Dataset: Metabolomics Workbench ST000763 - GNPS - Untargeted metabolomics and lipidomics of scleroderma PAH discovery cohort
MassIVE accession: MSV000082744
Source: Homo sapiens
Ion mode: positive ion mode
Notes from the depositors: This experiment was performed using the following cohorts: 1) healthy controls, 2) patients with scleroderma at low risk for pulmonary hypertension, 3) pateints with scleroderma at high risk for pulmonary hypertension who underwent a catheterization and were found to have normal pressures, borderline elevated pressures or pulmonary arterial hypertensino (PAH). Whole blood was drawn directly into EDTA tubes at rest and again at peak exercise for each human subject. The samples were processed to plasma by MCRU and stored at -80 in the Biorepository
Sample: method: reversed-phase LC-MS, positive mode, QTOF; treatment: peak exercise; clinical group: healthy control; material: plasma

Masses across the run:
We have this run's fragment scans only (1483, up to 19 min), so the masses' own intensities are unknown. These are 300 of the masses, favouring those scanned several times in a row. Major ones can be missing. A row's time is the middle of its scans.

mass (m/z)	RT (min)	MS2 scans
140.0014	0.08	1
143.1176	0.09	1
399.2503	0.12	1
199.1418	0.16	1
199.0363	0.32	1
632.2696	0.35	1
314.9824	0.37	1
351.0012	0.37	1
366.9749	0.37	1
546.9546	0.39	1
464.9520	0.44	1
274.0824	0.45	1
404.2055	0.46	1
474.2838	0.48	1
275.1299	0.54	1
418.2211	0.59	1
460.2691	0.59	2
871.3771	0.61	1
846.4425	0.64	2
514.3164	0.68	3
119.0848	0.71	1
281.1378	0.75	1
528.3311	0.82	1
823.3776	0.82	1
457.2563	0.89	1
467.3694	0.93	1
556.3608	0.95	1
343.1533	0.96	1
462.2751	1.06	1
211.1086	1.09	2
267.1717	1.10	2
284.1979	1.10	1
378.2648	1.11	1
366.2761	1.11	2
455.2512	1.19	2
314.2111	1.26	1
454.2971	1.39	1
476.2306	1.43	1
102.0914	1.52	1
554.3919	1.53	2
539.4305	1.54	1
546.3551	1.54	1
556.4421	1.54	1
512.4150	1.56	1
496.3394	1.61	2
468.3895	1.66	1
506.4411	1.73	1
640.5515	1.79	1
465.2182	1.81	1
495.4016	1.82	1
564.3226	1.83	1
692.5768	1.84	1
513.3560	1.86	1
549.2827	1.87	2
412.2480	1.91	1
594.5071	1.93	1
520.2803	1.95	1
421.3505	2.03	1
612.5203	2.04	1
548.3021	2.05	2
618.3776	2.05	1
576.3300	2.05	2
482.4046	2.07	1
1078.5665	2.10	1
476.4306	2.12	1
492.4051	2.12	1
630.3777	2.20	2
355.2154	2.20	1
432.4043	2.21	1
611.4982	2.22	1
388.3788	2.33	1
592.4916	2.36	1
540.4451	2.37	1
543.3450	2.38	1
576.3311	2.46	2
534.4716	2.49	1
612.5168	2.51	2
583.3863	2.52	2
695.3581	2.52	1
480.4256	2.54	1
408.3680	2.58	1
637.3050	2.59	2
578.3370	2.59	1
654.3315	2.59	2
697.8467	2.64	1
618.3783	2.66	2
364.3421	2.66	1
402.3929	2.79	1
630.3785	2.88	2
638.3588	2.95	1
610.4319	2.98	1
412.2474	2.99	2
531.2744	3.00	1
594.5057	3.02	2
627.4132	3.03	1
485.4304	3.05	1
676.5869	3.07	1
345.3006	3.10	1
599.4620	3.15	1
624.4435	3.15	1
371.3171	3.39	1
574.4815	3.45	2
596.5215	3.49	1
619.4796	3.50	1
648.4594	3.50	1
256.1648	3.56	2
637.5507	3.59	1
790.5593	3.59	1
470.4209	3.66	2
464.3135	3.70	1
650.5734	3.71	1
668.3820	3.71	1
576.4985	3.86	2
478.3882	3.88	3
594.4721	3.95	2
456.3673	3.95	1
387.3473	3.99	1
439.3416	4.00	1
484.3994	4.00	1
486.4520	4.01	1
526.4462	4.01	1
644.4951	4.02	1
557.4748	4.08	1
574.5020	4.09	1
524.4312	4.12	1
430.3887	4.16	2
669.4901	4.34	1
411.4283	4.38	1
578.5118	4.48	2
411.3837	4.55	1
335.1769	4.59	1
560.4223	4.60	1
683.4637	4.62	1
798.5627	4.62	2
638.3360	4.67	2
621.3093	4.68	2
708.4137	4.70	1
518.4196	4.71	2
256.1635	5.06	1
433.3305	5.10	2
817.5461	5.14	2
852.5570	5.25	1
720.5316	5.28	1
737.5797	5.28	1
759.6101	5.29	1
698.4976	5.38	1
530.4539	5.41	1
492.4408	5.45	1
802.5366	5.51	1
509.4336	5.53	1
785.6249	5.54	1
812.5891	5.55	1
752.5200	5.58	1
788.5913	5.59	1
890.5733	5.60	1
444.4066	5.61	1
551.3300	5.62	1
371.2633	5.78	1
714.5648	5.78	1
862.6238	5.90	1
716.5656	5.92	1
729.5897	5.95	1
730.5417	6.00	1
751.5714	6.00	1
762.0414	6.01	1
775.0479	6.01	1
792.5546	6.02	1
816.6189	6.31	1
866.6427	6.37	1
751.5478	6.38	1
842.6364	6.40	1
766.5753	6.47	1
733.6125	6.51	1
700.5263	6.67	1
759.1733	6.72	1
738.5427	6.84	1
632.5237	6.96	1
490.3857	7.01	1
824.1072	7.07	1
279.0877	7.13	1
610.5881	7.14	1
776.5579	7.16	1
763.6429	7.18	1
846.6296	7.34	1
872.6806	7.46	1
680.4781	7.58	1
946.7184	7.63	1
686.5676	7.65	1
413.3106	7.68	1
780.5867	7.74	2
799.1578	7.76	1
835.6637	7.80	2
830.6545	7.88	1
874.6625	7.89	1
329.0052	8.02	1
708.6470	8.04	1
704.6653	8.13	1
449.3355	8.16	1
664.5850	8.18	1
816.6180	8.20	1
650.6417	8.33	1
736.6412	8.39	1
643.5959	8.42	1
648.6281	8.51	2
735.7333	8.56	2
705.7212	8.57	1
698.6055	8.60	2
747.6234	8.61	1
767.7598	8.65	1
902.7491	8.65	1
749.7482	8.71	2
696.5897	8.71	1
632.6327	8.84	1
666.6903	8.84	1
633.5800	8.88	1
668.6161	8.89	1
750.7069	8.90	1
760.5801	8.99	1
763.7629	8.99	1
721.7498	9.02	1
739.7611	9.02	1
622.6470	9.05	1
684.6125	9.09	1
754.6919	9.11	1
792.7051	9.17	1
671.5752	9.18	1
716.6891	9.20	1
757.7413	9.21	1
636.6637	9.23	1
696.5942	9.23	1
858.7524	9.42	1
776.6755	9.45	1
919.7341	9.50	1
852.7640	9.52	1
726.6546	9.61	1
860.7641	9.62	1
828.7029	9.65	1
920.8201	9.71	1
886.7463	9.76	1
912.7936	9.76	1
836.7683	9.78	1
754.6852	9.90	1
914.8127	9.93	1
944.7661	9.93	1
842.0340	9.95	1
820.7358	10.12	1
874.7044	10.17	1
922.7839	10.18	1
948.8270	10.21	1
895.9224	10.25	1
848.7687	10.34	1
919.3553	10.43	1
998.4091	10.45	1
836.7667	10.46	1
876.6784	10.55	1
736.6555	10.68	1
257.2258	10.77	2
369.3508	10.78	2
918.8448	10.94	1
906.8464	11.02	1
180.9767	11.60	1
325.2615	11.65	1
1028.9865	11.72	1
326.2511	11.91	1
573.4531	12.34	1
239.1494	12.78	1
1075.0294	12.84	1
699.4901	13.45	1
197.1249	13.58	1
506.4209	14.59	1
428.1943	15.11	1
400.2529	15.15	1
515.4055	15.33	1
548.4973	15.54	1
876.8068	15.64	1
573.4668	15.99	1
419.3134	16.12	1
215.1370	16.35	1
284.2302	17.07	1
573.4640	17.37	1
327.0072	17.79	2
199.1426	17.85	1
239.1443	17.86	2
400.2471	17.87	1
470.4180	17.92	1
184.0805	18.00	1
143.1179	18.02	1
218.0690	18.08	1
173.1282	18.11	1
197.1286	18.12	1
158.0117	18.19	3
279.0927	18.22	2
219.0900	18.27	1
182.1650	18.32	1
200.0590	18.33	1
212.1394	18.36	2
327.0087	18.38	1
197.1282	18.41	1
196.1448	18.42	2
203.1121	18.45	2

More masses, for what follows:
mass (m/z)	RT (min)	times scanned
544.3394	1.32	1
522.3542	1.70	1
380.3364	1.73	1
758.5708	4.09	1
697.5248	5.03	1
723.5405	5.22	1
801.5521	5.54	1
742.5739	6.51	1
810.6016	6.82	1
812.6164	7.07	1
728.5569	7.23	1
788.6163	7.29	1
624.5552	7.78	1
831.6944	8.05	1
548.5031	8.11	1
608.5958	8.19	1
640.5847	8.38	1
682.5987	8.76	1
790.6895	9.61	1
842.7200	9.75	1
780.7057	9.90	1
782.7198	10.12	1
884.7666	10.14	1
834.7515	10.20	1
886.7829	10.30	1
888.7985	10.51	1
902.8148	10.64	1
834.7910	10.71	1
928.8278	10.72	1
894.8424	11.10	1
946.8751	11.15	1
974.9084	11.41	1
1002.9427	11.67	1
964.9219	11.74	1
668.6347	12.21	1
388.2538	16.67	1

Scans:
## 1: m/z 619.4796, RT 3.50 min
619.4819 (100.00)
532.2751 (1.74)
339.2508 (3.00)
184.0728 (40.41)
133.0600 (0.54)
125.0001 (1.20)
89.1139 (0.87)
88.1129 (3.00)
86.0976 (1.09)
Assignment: Lipid: SM 28:1;O2 (C33H67N2O6P, [M+H]+).
Assigned peaks: 619.4819 = C33H68N2O6P+ precursor | 184.0728 = C5H15NO4P+ | 88.1129 = C5H14N+

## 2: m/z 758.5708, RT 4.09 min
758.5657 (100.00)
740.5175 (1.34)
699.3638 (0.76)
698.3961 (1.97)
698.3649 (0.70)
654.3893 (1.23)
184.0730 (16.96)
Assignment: Level 3: PC 34:2 | C42H80NO8P | [M+H]+.
Assigned peaks: 758.5657 = C42H81NO8P+ precursor | 184.0730 = C5H15NO4P+

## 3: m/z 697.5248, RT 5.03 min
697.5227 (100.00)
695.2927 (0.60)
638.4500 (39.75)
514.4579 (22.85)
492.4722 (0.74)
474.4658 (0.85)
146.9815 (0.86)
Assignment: [M+Na]+ of SM 32:1;O2, C37H75N2O6P.
Assigned peaks: 697.5227 = C37H75N2NaO6P+ precursor | 638.4500 = C34H66NNaO6P+ loss of C3H9N | 514.4579 = C32H61NNaO2+

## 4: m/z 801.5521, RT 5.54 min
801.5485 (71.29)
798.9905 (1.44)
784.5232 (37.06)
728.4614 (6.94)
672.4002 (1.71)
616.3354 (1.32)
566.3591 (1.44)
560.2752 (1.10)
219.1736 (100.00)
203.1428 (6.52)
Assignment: Tentatively Irganox 3114, CC(C)(C)c1cc(Cn2c(=O)n(Cc3cc(C(C)(C)C)c(O)c(C(C)(C)C)c3)c(=O)n(Cc3cc(C(C)(C)C)c(O)c(C(C)(C)C)c3)c2=O)cc(C(C)(C)C)c1O (C48H69N3O6, [M+NH4]+). Class: Benzene and substituted derivatives.
Assigned peaks: 801.5485 = C48H73N4O6+ precursor | 784.5232 = C48H70N3O6+ loss of NH3 | 728.4614 = C44H62N3O6+ loss of C4H11N | 203.1428 = C14H19O+
Ranked candidates for C48H69N3O6 [M+NH4]+: Irganox 3114, CC(C)(C)c1cc(Cn2c(=O)n(Cc3cc(C(C)(C)C)c(O)c(C(C)(C)C)c3)c(=O)n(Cc3cc(C(C)(C)C)c(O)c(C(C)(C)C)c3)c2=O)cc(C(C)(C)C)c1O: 0.66 | something else: 0.34

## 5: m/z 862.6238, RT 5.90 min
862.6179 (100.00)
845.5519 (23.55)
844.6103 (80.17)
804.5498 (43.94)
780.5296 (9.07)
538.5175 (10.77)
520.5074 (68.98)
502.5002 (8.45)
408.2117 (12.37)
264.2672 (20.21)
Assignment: A weak lead: Hex2Cer 34:1;O2, C46H87NO13, [M+H]+.

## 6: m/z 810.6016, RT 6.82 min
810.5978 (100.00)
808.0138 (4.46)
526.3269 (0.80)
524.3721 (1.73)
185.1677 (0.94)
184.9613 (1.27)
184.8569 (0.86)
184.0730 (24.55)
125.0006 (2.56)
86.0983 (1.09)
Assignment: PC 38:4, C46H84NO8P, [M+H]+; phosphatidylcholine by its class-specific fragments.
Assigned peaks: 810.5978 = C46H85NO8P+ precursor | 524.3721 = C26H55NO7P+ | 184.0730 = C5H15NO4P+ | 125.0006 = C2H6O4P+

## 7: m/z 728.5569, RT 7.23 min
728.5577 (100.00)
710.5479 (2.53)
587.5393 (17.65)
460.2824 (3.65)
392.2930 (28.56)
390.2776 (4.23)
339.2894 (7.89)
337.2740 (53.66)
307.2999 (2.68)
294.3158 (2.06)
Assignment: A weak lead: PE O-36:3, C41H78NO7P, [M+H]+.
Assigned peaks: 728.5577 = C41H79NO7P+ precursor | 710.5479 = C41H77NO6P+ loss of H2O | 587.5393 = C39H71O3+ | 460.2824 = C23H43NO6P+ | 392.2930 = C20H43NO4P+ | 339.2894 = C21H39O3+ | 337.2740 = C21H37O3+ | 307.2999 = C21H39O+

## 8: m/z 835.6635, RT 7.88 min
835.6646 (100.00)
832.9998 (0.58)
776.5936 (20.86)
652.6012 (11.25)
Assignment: [M+Na]+ of SM 42:2;O2, C47H93N2O6P.
Assigned peaks: 835.6646 = C47H93N2NaO6P+ precursor | 776.5936 = C44H84NNaO6P+ loss of C3H9N

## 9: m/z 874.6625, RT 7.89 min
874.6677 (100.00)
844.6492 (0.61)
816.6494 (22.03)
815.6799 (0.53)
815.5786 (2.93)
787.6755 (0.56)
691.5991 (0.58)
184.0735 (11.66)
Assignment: ether phosphatidylcholine; PC O-44:7; C52H92NO7P; [M+H]+.
Assigned peaks: 874.6677 = C52H93NO7P+ precursor | 184.0735 = C5H15NO4P+

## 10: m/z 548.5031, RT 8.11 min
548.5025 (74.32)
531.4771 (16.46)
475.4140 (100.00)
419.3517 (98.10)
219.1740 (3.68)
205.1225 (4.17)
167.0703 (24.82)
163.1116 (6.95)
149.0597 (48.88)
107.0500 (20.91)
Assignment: Likely Irganox 1076, CCCCCCCCCCCCCCCCCCOC(=O)CCc1cc(C(C)(C)C)c(O)c(C(C)(C)C)c1 or a close isomer (C35H62O3, [M+NH4]+). Class: Fatty Acyls.
Assigned peaks: 548.5025 = C35H66NO3+ precursor | 531.4771 = C35H63O3+ loss of NH3 | 475.4140 = C31H55O3+ loss of C4H11N | 419.3517 = C27H47O3+ | 205.1225 = C13H17O2+ | 167.0703 = C9H11O3+ | 163.1116 = C11H15O+ | 149.0597 = C9H9O2+ | 107.0500 = C7H7O+
Ranked candidates for C35H62O3 [M+NH4]+: Irganox 1076, CCCCCCCCCCCCCCCCCCOC(=O)CCc1cc(C(C)(C)C)c(O)c(C(C)(C)C)c1: 0.39 | octadecyl 3-(2,3-ditert-butyl-4-hydroxyphenyl)propanoate, CCCCCCCCCCCCCCCCCCOC(=O)CCc1ccc(O)c(C(C)(C)C)c1C(C)(C)C: 0.03 | something else: 0.58

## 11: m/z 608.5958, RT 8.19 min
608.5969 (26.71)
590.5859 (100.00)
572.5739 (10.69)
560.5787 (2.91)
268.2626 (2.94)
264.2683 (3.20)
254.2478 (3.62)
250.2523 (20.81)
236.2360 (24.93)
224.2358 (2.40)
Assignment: A weak lead: Cer 39:1;O2, C39H77NO3, [M+H]+.
Assigned peaks: 608.5969 = C39H78NO3+ precursor | 590.5859 = C39H76NO2+ loss of H2O | 250.2523 = C17H32N+

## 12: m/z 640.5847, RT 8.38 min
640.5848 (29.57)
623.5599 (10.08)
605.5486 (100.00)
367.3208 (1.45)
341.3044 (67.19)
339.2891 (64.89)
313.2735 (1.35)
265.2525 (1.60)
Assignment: The fragments point to diacylglycerol: DG 18:0_18:1, C39H74O5, [M+NH4]+.
Assigned peaks: 640.5848 = C39H78NO5+ precursor | 623.5599 = C39H75O5+ loss of NH3 | 605.5486 = C39H73O4+ loss of H2O + NH3 | 341.3044 = C21H41O3+ | 339.2891 = C21H39O3+

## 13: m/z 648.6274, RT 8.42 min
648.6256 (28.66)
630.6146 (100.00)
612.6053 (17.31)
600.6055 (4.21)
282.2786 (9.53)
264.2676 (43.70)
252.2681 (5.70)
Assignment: The fragments point to ceramide: Cer 18:1;O2/24:1, C42H81NO3, [M+H]+.
Assigned peaks: 648.6256 = C42H82NO3+ precursor | 600.6055 = C41H78NO+ loss of CH4O2 | 282.2786 = C18H36NO+ | 264.2676 = C18H34N+ | 252.2681 = C17H34N+

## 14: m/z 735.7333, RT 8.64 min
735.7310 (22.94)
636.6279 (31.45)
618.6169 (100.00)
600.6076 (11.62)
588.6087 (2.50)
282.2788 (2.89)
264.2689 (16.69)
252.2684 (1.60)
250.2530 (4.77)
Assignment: A weak lead: Cer 47:2;O2, C47H91NO3, [M+NH4]+.
Assigned peaks: 735.7310 = C47H95N2O3+ precursor | 636.6279 = C41H82NO3+ loss of C6H13N | 618.6169 = C41H80NO2+ | 264.2689 = C18H34N+ | 250.2530 = C17H32N+

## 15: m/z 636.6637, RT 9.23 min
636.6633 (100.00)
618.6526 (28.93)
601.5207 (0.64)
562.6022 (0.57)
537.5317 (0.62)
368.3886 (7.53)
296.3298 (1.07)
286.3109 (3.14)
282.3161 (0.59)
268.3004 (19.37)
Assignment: Tentatively N-[(2S,3R)-3-hydroxyoctadecan-2-yl]tetracosanamide, CCCCCCCCCCCCCCCCCCCCCCCC(=O)NC(C)C(O)CCCCCCCCCCCCCCC or a related isomer (C42H85NO2, [M+H]+).
Assigned peaks: 636.6633 = C42H86NO2+ precursor | 618.6526 = C42H84NO+ loss of H2O | 368.3886 = C24H50NO+ | 286.3109 = C18H40NO+ | 268.3004 = C18H38N+

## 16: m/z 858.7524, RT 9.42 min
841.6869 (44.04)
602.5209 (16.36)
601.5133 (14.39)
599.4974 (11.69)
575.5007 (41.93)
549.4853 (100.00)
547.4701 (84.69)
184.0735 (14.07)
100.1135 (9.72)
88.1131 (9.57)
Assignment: Lipid: TG 51:4 (C54H96O6, [M+NH4]+).
Assigned peaks: 547.4701 = C35H63O4+ | 88.1131 = C5H14N+

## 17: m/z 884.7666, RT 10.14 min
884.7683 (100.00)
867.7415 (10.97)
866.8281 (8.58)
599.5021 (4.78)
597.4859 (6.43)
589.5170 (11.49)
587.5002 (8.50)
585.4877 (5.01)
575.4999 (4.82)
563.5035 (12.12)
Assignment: triacylglycerol; TG 53:5; C56H98O6; [M+NH4]+.
Assigned peaks: 884.7683 = C56H102NO6+ precursor | 867.7415 = C56H99O6+ loss of NH3 | 599.5021 = C39H67O4+ | 597.4859 = C39H65O4+ | 589.5170 = C38H69O4+ | 585.4877 = C38H65O4+ | 563.5035 = C36H67O4+

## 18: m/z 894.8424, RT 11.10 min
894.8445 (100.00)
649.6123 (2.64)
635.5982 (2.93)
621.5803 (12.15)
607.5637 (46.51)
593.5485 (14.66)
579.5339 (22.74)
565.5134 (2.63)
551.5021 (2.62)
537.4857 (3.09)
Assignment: Level 3: TG 53:0 | C56H108O6 | [M+NH4]+. Sum composition; the individual chains are not resolved.
Assigned peaks: 894.8445 = C56H112NO6+ precursor | 649.6123 = C42H81O4+ | 635.5982 = C41H79O4+ | 621.5803 = C40H77O4+ | 607.5637 = C39H75O4+ | 593.5485 = C38H73O4+ | 579.5339 = C37H71O4+ | 551.5021 = C35H67O4+ | 537.4857 = C34H65O4+

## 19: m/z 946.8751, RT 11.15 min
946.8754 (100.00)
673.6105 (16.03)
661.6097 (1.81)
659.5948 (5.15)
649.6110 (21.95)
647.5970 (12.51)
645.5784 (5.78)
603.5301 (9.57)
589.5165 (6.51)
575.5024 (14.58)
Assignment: Lipid: TG 57:2 (C60H112O6, [M+NH4]+).
Assigned peaks: 946.8754 = C60H116NO6+ precursor | 673.6105 = C44H81O4+ | 659.5948 = C43H79O4+ | 649.6110 = C42H81O4+ | 647.5970 = C42H79O4+ | 575.5024 = C37H67O4+

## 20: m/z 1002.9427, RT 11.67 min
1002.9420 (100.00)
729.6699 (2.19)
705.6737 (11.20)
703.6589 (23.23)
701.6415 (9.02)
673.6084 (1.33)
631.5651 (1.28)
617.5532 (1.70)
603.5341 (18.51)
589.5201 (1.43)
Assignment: triacylglycerol; TG 61:2; C64H120O6; [M+NH4]+.
Assigned peaks: 1002.9420 = C64H124NO6+ precursor | 705.6737 = C46H89O4+ | 703.6589 = C46H87O4+ | 701.6415 = C46H85O4+ | 631.5651 = C41H75O4+ | 617.5532 = C40H73O4+ | 603.5341 = C39H71O4+ | 589.5201 = C38H69O4+

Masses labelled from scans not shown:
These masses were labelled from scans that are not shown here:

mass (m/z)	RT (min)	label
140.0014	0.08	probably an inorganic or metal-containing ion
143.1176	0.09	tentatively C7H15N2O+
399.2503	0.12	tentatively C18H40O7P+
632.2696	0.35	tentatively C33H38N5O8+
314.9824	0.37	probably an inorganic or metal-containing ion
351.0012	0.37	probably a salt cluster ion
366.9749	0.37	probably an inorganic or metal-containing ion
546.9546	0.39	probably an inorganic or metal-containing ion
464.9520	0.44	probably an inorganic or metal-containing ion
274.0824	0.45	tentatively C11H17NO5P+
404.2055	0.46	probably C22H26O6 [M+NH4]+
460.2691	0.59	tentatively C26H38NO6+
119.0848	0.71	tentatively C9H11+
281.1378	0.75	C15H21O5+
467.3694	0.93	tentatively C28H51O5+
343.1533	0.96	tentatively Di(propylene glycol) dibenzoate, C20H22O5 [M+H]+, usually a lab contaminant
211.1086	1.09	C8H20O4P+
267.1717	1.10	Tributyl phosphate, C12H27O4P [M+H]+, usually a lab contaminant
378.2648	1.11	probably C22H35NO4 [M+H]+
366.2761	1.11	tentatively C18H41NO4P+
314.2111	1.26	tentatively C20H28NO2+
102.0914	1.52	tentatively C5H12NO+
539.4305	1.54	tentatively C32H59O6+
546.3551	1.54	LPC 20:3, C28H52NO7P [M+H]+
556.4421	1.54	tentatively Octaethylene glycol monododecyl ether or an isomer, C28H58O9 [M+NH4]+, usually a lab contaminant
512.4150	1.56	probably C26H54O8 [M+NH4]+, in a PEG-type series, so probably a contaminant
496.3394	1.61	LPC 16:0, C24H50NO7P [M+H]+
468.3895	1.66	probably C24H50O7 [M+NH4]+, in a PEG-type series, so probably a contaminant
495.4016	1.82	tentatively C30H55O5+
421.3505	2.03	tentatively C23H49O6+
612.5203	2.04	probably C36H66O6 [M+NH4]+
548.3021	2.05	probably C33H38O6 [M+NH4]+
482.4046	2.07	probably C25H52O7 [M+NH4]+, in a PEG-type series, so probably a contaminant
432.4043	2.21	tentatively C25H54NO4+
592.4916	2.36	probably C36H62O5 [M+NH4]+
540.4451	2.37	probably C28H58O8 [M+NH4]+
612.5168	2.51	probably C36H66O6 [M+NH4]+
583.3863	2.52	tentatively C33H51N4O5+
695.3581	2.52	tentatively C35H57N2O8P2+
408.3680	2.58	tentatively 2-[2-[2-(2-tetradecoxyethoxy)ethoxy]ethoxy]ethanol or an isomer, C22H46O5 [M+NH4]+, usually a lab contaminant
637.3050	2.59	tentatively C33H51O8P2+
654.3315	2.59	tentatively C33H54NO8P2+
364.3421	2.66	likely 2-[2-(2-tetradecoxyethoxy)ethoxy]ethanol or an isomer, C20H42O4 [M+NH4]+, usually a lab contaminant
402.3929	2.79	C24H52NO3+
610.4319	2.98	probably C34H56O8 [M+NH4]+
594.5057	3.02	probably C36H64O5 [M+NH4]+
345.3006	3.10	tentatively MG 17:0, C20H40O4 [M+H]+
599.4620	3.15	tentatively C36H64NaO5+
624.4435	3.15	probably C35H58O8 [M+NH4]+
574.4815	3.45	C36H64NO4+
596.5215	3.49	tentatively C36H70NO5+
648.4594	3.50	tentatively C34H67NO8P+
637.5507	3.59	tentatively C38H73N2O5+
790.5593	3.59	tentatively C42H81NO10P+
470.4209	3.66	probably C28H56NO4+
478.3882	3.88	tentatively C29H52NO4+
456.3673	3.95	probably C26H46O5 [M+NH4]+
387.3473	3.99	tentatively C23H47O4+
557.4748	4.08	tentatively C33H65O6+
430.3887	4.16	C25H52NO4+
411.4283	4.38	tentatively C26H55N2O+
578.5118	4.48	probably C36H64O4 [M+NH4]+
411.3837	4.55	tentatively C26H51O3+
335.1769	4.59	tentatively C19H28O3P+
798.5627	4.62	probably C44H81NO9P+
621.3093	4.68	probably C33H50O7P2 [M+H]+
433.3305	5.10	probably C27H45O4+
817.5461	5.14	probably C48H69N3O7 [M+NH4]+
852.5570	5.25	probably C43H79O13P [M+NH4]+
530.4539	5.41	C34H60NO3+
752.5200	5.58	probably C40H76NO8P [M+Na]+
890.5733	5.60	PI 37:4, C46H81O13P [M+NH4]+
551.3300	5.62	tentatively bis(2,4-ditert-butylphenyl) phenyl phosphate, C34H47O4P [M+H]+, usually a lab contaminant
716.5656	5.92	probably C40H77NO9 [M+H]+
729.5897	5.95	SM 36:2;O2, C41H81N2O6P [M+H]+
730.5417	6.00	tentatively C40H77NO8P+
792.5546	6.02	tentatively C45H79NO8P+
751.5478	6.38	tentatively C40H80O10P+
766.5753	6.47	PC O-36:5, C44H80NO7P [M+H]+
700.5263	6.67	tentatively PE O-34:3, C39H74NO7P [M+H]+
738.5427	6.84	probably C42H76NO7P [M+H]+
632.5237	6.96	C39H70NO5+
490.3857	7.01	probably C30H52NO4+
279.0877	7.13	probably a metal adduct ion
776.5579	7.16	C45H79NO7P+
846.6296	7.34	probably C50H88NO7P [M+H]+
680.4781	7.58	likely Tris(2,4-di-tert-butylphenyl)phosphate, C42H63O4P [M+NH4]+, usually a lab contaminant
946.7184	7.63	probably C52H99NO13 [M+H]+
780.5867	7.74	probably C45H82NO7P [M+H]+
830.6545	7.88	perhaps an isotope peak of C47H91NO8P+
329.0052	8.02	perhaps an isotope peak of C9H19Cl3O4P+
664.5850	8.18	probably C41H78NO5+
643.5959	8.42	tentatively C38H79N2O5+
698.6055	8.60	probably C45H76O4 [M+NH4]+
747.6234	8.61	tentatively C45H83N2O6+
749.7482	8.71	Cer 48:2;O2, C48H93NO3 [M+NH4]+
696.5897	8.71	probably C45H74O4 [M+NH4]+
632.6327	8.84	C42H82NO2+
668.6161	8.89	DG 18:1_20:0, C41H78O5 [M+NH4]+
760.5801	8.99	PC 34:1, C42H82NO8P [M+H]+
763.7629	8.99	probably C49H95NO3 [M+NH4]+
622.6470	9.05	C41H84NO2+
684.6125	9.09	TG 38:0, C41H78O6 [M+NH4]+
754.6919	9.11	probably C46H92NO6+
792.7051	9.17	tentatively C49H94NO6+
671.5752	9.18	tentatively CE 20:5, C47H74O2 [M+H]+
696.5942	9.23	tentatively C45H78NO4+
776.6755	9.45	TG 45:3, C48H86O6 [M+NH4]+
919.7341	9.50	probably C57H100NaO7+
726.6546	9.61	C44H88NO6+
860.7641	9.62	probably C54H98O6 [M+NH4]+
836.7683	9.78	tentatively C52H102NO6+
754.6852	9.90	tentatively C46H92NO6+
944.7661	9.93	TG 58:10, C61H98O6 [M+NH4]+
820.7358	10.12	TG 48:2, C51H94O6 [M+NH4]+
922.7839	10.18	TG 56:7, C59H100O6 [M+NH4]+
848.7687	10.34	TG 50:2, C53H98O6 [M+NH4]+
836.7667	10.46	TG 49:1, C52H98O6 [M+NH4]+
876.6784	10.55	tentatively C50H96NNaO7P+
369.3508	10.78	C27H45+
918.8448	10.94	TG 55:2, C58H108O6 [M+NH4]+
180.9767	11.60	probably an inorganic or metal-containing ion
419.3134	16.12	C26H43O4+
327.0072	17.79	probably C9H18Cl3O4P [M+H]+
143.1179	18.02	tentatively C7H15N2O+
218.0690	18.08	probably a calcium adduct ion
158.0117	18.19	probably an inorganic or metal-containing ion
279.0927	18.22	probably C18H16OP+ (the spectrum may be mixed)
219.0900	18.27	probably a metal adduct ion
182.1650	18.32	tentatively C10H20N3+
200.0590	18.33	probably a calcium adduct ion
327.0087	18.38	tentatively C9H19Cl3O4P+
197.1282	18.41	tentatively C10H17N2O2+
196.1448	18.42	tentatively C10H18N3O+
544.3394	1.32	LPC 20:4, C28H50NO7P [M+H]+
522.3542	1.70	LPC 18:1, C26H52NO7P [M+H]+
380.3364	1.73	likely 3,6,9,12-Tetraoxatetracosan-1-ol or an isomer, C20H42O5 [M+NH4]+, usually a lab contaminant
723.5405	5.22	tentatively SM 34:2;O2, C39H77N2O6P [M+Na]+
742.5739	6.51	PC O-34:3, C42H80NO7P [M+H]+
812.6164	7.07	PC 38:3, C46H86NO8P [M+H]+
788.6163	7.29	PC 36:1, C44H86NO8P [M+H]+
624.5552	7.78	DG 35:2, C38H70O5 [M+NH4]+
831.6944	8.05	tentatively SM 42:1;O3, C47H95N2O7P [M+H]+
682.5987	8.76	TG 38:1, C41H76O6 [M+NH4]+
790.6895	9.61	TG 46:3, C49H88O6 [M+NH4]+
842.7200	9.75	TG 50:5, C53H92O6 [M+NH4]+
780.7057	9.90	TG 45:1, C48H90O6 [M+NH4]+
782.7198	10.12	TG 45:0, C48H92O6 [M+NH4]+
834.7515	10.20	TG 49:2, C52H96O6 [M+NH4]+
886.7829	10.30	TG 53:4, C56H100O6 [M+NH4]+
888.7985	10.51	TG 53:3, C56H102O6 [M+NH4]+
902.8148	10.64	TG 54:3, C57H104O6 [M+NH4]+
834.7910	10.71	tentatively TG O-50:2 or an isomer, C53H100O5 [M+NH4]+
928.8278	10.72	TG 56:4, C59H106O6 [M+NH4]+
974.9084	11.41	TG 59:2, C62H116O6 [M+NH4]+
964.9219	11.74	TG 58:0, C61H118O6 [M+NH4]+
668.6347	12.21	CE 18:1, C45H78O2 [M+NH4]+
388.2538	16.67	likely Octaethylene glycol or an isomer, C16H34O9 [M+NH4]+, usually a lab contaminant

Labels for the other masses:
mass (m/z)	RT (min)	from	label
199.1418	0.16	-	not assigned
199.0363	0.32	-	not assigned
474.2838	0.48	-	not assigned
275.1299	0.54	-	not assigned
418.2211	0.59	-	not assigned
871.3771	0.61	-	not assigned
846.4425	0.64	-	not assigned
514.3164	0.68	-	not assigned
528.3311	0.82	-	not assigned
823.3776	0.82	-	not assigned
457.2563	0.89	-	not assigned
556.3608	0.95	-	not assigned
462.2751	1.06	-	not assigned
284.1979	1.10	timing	probably [M+NH4]+ of the molecule that gives 267.1717 (Tributyl phosphate), usually a lab contaminant
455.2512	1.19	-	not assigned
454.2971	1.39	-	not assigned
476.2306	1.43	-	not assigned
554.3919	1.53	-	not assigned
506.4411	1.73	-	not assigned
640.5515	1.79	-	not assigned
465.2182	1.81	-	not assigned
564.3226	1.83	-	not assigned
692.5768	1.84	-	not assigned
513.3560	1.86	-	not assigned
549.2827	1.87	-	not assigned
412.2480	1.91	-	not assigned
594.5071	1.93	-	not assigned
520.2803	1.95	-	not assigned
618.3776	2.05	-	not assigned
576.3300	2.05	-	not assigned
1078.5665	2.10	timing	probably [2M+NH4]+ of the molecule that gives 548.3021 (C33H38O6)
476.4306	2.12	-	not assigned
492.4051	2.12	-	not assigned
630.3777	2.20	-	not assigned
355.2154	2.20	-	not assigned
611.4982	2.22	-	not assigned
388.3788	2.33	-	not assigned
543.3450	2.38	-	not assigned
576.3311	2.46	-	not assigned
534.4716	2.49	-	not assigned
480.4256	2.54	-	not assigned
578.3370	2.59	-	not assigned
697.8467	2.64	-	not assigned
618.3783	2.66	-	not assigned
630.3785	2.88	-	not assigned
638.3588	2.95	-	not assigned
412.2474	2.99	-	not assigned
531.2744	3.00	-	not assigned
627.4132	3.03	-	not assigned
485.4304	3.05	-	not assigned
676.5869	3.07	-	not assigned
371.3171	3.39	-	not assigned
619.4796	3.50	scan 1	SM 28:1;O2, C33H67N2O6P [M+H]+
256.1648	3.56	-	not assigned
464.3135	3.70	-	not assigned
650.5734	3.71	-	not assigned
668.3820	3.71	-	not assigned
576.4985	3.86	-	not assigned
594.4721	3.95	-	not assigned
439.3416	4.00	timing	probably [M+H]+ of the molecule that gives 456.3673 (C26H46O5)
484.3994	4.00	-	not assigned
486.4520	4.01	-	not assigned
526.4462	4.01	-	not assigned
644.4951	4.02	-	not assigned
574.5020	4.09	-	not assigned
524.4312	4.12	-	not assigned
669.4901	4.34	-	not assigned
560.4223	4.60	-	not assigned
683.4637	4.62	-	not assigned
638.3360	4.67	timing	probably [M+NH4]+ of the molecule that gives 621.3093 (C33H50O7P2)
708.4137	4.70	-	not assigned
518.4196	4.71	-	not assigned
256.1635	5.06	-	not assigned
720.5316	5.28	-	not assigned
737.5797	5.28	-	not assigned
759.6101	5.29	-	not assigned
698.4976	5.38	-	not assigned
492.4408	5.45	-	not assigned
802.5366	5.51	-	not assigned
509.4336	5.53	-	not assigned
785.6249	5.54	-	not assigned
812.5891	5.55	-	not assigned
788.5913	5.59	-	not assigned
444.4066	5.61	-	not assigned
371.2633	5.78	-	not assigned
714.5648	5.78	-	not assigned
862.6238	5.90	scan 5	tentatively Hex2Cer 34:1;O2, C46H87NO13 [M+H]+
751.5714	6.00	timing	probably [M+Na]+ of the molecule that gives 729.5897 (SM 36:2;O2)
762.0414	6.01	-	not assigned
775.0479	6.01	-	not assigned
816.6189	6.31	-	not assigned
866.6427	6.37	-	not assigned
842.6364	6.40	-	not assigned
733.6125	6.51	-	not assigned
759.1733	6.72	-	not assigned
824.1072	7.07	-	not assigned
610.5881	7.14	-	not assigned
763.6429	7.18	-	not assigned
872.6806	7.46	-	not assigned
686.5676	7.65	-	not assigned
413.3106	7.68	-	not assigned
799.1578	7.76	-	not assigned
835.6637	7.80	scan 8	SM 42:2;O2, C47H93N2O6P [M+Na]+
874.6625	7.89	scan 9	PC O-44:7, C52H92NO7P [M+H]+
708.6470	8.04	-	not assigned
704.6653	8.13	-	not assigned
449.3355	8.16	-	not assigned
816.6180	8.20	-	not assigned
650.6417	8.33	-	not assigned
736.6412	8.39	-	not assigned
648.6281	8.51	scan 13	Cer 18:1;O2/24:1, C42H81NO3 [M+H]+
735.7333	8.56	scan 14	tentatively Cer 47:2;O2, C47H91NO3 [M+NH4]+
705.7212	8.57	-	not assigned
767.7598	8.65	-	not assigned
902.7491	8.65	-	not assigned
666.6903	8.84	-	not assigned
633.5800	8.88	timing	probably [M+H-H2O]+ of the molecule that gives 668.6161 (DG 18:1_20:0)
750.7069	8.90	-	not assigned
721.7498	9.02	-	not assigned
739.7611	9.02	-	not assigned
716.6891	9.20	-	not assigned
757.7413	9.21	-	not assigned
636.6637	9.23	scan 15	tentatively N-[(2S,3R)-3-hydroxyoctadecan-2-yl]tetracosanamide or an isomer, C42H85NO2 [M+H]+
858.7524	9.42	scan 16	TG 51:4, C54H96O6 [M+NH4]+
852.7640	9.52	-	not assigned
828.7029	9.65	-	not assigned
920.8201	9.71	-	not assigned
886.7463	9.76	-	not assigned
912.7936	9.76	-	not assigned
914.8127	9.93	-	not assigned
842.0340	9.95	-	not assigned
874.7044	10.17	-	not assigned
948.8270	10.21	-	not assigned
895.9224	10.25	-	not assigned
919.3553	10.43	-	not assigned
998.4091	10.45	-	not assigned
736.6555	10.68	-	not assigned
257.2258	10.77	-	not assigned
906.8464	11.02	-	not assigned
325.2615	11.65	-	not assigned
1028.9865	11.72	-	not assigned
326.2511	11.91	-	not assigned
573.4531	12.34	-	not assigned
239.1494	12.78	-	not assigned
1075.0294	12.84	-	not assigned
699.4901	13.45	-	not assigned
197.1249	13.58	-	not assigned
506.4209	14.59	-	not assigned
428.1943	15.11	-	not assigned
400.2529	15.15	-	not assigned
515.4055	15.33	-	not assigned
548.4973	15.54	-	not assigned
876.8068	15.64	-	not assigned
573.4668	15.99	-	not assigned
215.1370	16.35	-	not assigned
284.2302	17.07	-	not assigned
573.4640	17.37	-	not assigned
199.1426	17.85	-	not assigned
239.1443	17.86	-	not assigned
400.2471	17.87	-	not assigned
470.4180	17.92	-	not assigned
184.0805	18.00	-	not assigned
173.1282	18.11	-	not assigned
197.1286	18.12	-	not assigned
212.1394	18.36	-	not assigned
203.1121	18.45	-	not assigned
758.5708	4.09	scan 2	PC 34:2, C42H80NO8P [M+H]+
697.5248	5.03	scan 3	SM 32:1;O2, C37H75N2O6P [M+Na]+
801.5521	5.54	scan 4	tentatively Irganox 3114, C48H69N3O6 [M+NH4]+, usually a lab contaminant
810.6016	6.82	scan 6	PC 38:4, C46H84NO8P [M+H]+
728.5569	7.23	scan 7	tentatively PE O-36:3, C41H78NO7P [M+H]+
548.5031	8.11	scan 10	likely Irganox 1076 or an isomer, C35H62O3 [M+NH4]+, usually a lab contaminant
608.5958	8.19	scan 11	tentatively Cer 39:1;O2, C39H77NO3 [M+H]+
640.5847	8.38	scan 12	DG 18:0_18:1, C39H74O5 [M+NH4]+
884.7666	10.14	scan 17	TG 53:5, C56H98O6 [M+NH4]+
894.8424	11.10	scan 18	TG 53:0, C56H108O6 [M+NH4]+
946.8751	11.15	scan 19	TG 57:2, C60H112O6 [M+NH4]+
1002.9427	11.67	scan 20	TG 61:2, C64H120O6 [M+NH4]+

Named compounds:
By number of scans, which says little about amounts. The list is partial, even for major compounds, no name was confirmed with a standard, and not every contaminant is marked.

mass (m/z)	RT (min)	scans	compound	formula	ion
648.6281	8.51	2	Cer 18:1;O2/24:1	C42H81NO3	[M+H]+
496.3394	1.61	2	LPC 16:0	C24H50NO7P	[M+H]+
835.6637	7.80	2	SM 42:2;O2	C47H93N2O6P	[M+Na]+
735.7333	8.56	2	tentatively Cer 47:2;O2	C47H91NO3	[M+NH4]+
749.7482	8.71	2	Cer 48:2;O2	C48H93NO3	[M+NH4]+
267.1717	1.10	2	Tributyl phosphate, usually a lab contaminant	C12H27O4P	[M+H]+
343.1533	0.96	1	tentatively Di(propylene glycol) dibenzoate, usually a lab contaminant	C20H22O5	[M+H]+
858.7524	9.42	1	TG 51:4	C54H96O6	[M+NH4]+
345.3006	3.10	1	tentatively MG 17:0	C20H40O4	[M+H]+
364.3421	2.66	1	likely 2-[2-(2-tetradecoxyethoxy)ethoxy]ethanol or an isomer, usually a lab contaminant	C20H42O4	[M+NH4]+
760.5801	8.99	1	PC 34:1	C42H82NO8P	[M+H]+
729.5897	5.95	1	SM 36:2;O2	C41H81N2O6P	[M+H]+
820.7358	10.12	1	TG 48:2	C51H94O6	[M+NH4]+
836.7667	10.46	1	TG 49:1	C52H98O6	[M+NH4]+
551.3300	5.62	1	tentatively bis(2,4-ditert-butylphenyl) phenyl phosphate, usually a lab contaminant	C34H47O4P	[M+H]+
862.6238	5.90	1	tentatively Hex2Cer 34:1;O2	C46H87NO13	[M+H]+
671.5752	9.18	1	tentatively CE 20:5	C47H74O2	[M+H]+
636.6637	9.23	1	tentatively N-[(2S,3R)-3-hydroxyoctadecan-2-yl]tetracosanamide or an isomer	C42H85NO2	[M+H]+
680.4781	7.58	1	likely Tris(2,4-di-tert-butylphenyl)phosphate, usually a lab contaminant	C42H63O4P	[M+NH4]+
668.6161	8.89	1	DG 18:1_20:0	C41H78O5	[M+NH4]+
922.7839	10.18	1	TG 56:7	C59H100O6	[M+NH4]+
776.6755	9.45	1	TG 45:3	C48H86O6	[M+NH4]+
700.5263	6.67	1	tentatively PE O-34:3	C39H74NO7P	[M+H]+
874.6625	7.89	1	PC O-44:7	C52H92NO7P	[M+H]+
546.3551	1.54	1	LPC 20:3	C28H52NO7P	[M+H]+
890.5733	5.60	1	PI 37:4	C46H81O13P	[M+NH4]+
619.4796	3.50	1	SM 28:1;O2	C33H67N2O6P	[M+H]+
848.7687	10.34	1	TG 50:2	C53H98O6	[M+NH4]+
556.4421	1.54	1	tentatively Octaethylene glycol monododecyl ether or an isomer, usually a lab contaminant	C28H58O9	[M+NH4]+
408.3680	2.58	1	tentatively 2-[2-[2-(2-tetradecoxyethoxy)ethoxy]ethoxy]ethanol or an isomer, usually a lab contaminant	C22H46O5	[M+NH4]+
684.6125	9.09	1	TG 38:0	C41H78O6	[M+NH4]+
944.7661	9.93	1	TG 58:10	C61H98O6	[M+NH4]+
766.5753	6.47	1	PC O-36:5	C44H80NO7P	[M+H]+
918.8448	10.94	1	TG 55:2	C58H108O6	[M+NH4]+
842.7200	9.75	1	TG 50:5	C53H92O6	[M+NH4]+
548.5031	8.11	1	likely Irganox 1076 or an isomer, usually a lab contaminant	C35H62O3	[M+NH4]+
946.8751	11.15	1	TG 57:2	C60H112O6	[M+NH4]+
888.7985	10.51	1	TG 53:3	C56H102O6	[M+NH4]+
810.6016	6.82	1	PC 38:4	C46H84NO8P	[M+H]+
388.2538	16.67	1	likely Octaethylene glycol or an isomer, usually a lab contaminant	C16H34O9	[M+NH4]+
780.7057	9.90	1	TG 45:1	C48H90O6	[M+NH4]+
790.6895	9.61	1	TG 46:3	C49H88O6	[M+NH4]+
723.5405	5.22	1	tentatively SM 34:2;O2	C39H77N2O6P	[M+Na]+
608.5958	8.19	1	tentatively Cer 39:1;O2	C39H77NO3	[M+H]+
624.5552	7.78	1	DG 35:2	C38H70O5	[M+NH4]+
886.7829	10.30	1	TG 53:4	C56H100O6	[M+NH4]+
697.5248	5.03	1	SM 32:1;O2	C37H75N2O6P	[M+Na]+
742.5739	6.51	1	PC O-34:3	C42H80NO7P	[M+H]+
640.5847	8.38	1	DG 18:0_18:1	C39H74O5	[M+NH4]+
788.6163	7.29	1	PC 36:1	C44H86NO8P	[M+H]+
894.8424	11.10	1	TG 53:0	C56H108O6	[M+NH4]+
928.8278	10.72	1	TG 56:4	C59H106O6	[M+NH4]+
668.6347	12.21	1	CE 18:1	C45H78O2	[M+NH4]+
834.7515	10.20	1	TG 49:2	C52H96O6	[M+NH4]+
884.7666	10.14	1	TG 53:5	C56H98O6	[M+NH4]+
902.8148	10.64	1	TG 54:3	C57H104O6	[M+NH4]+
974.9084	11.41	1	TG 59:2	C62H116O6	[M+NH4]+
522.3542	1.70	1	LPC 18:1	C26H52NO7P	[M+H]+
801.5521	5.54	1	tentatively Irganox 3114, usually a lab contaminant	C48H69N3O6	[M+NH4]+
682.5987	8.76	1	TG 38:1	C41H76O6	[M+NH4]+
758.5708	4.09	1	PC 34:2	C42H80NO8P	[M+H]+
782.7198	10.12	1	TG 45:0	C48H92O6	[M+NH4]+
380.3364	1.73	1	likely 3,6,9,12-Tetraoxatetracosan-1-ol or an isomer, usually a lab contaminant	C20H42O5	[M+NH4]+
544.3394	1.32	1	LPC 20:4	C28H50NO7P	[M+H]+
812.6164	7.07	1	PC 38:3	C46H86NO8P	[M+H]+
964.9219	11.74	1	TG 58:0	C61H118O6	[M+NH4]+
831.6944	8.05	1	tentatively SM 42:1;O3	C47H95N2O7P	[M+H]+
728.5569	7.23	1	tentatively PE O-36:3	C41H78NO7P	[M+H]+
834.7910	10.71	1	tentatively TG O-50:2 or an isomer	C53H100O5	[M+NH4]+
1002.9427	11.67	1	TG 61:2	C64H120O6	[M+NH4]+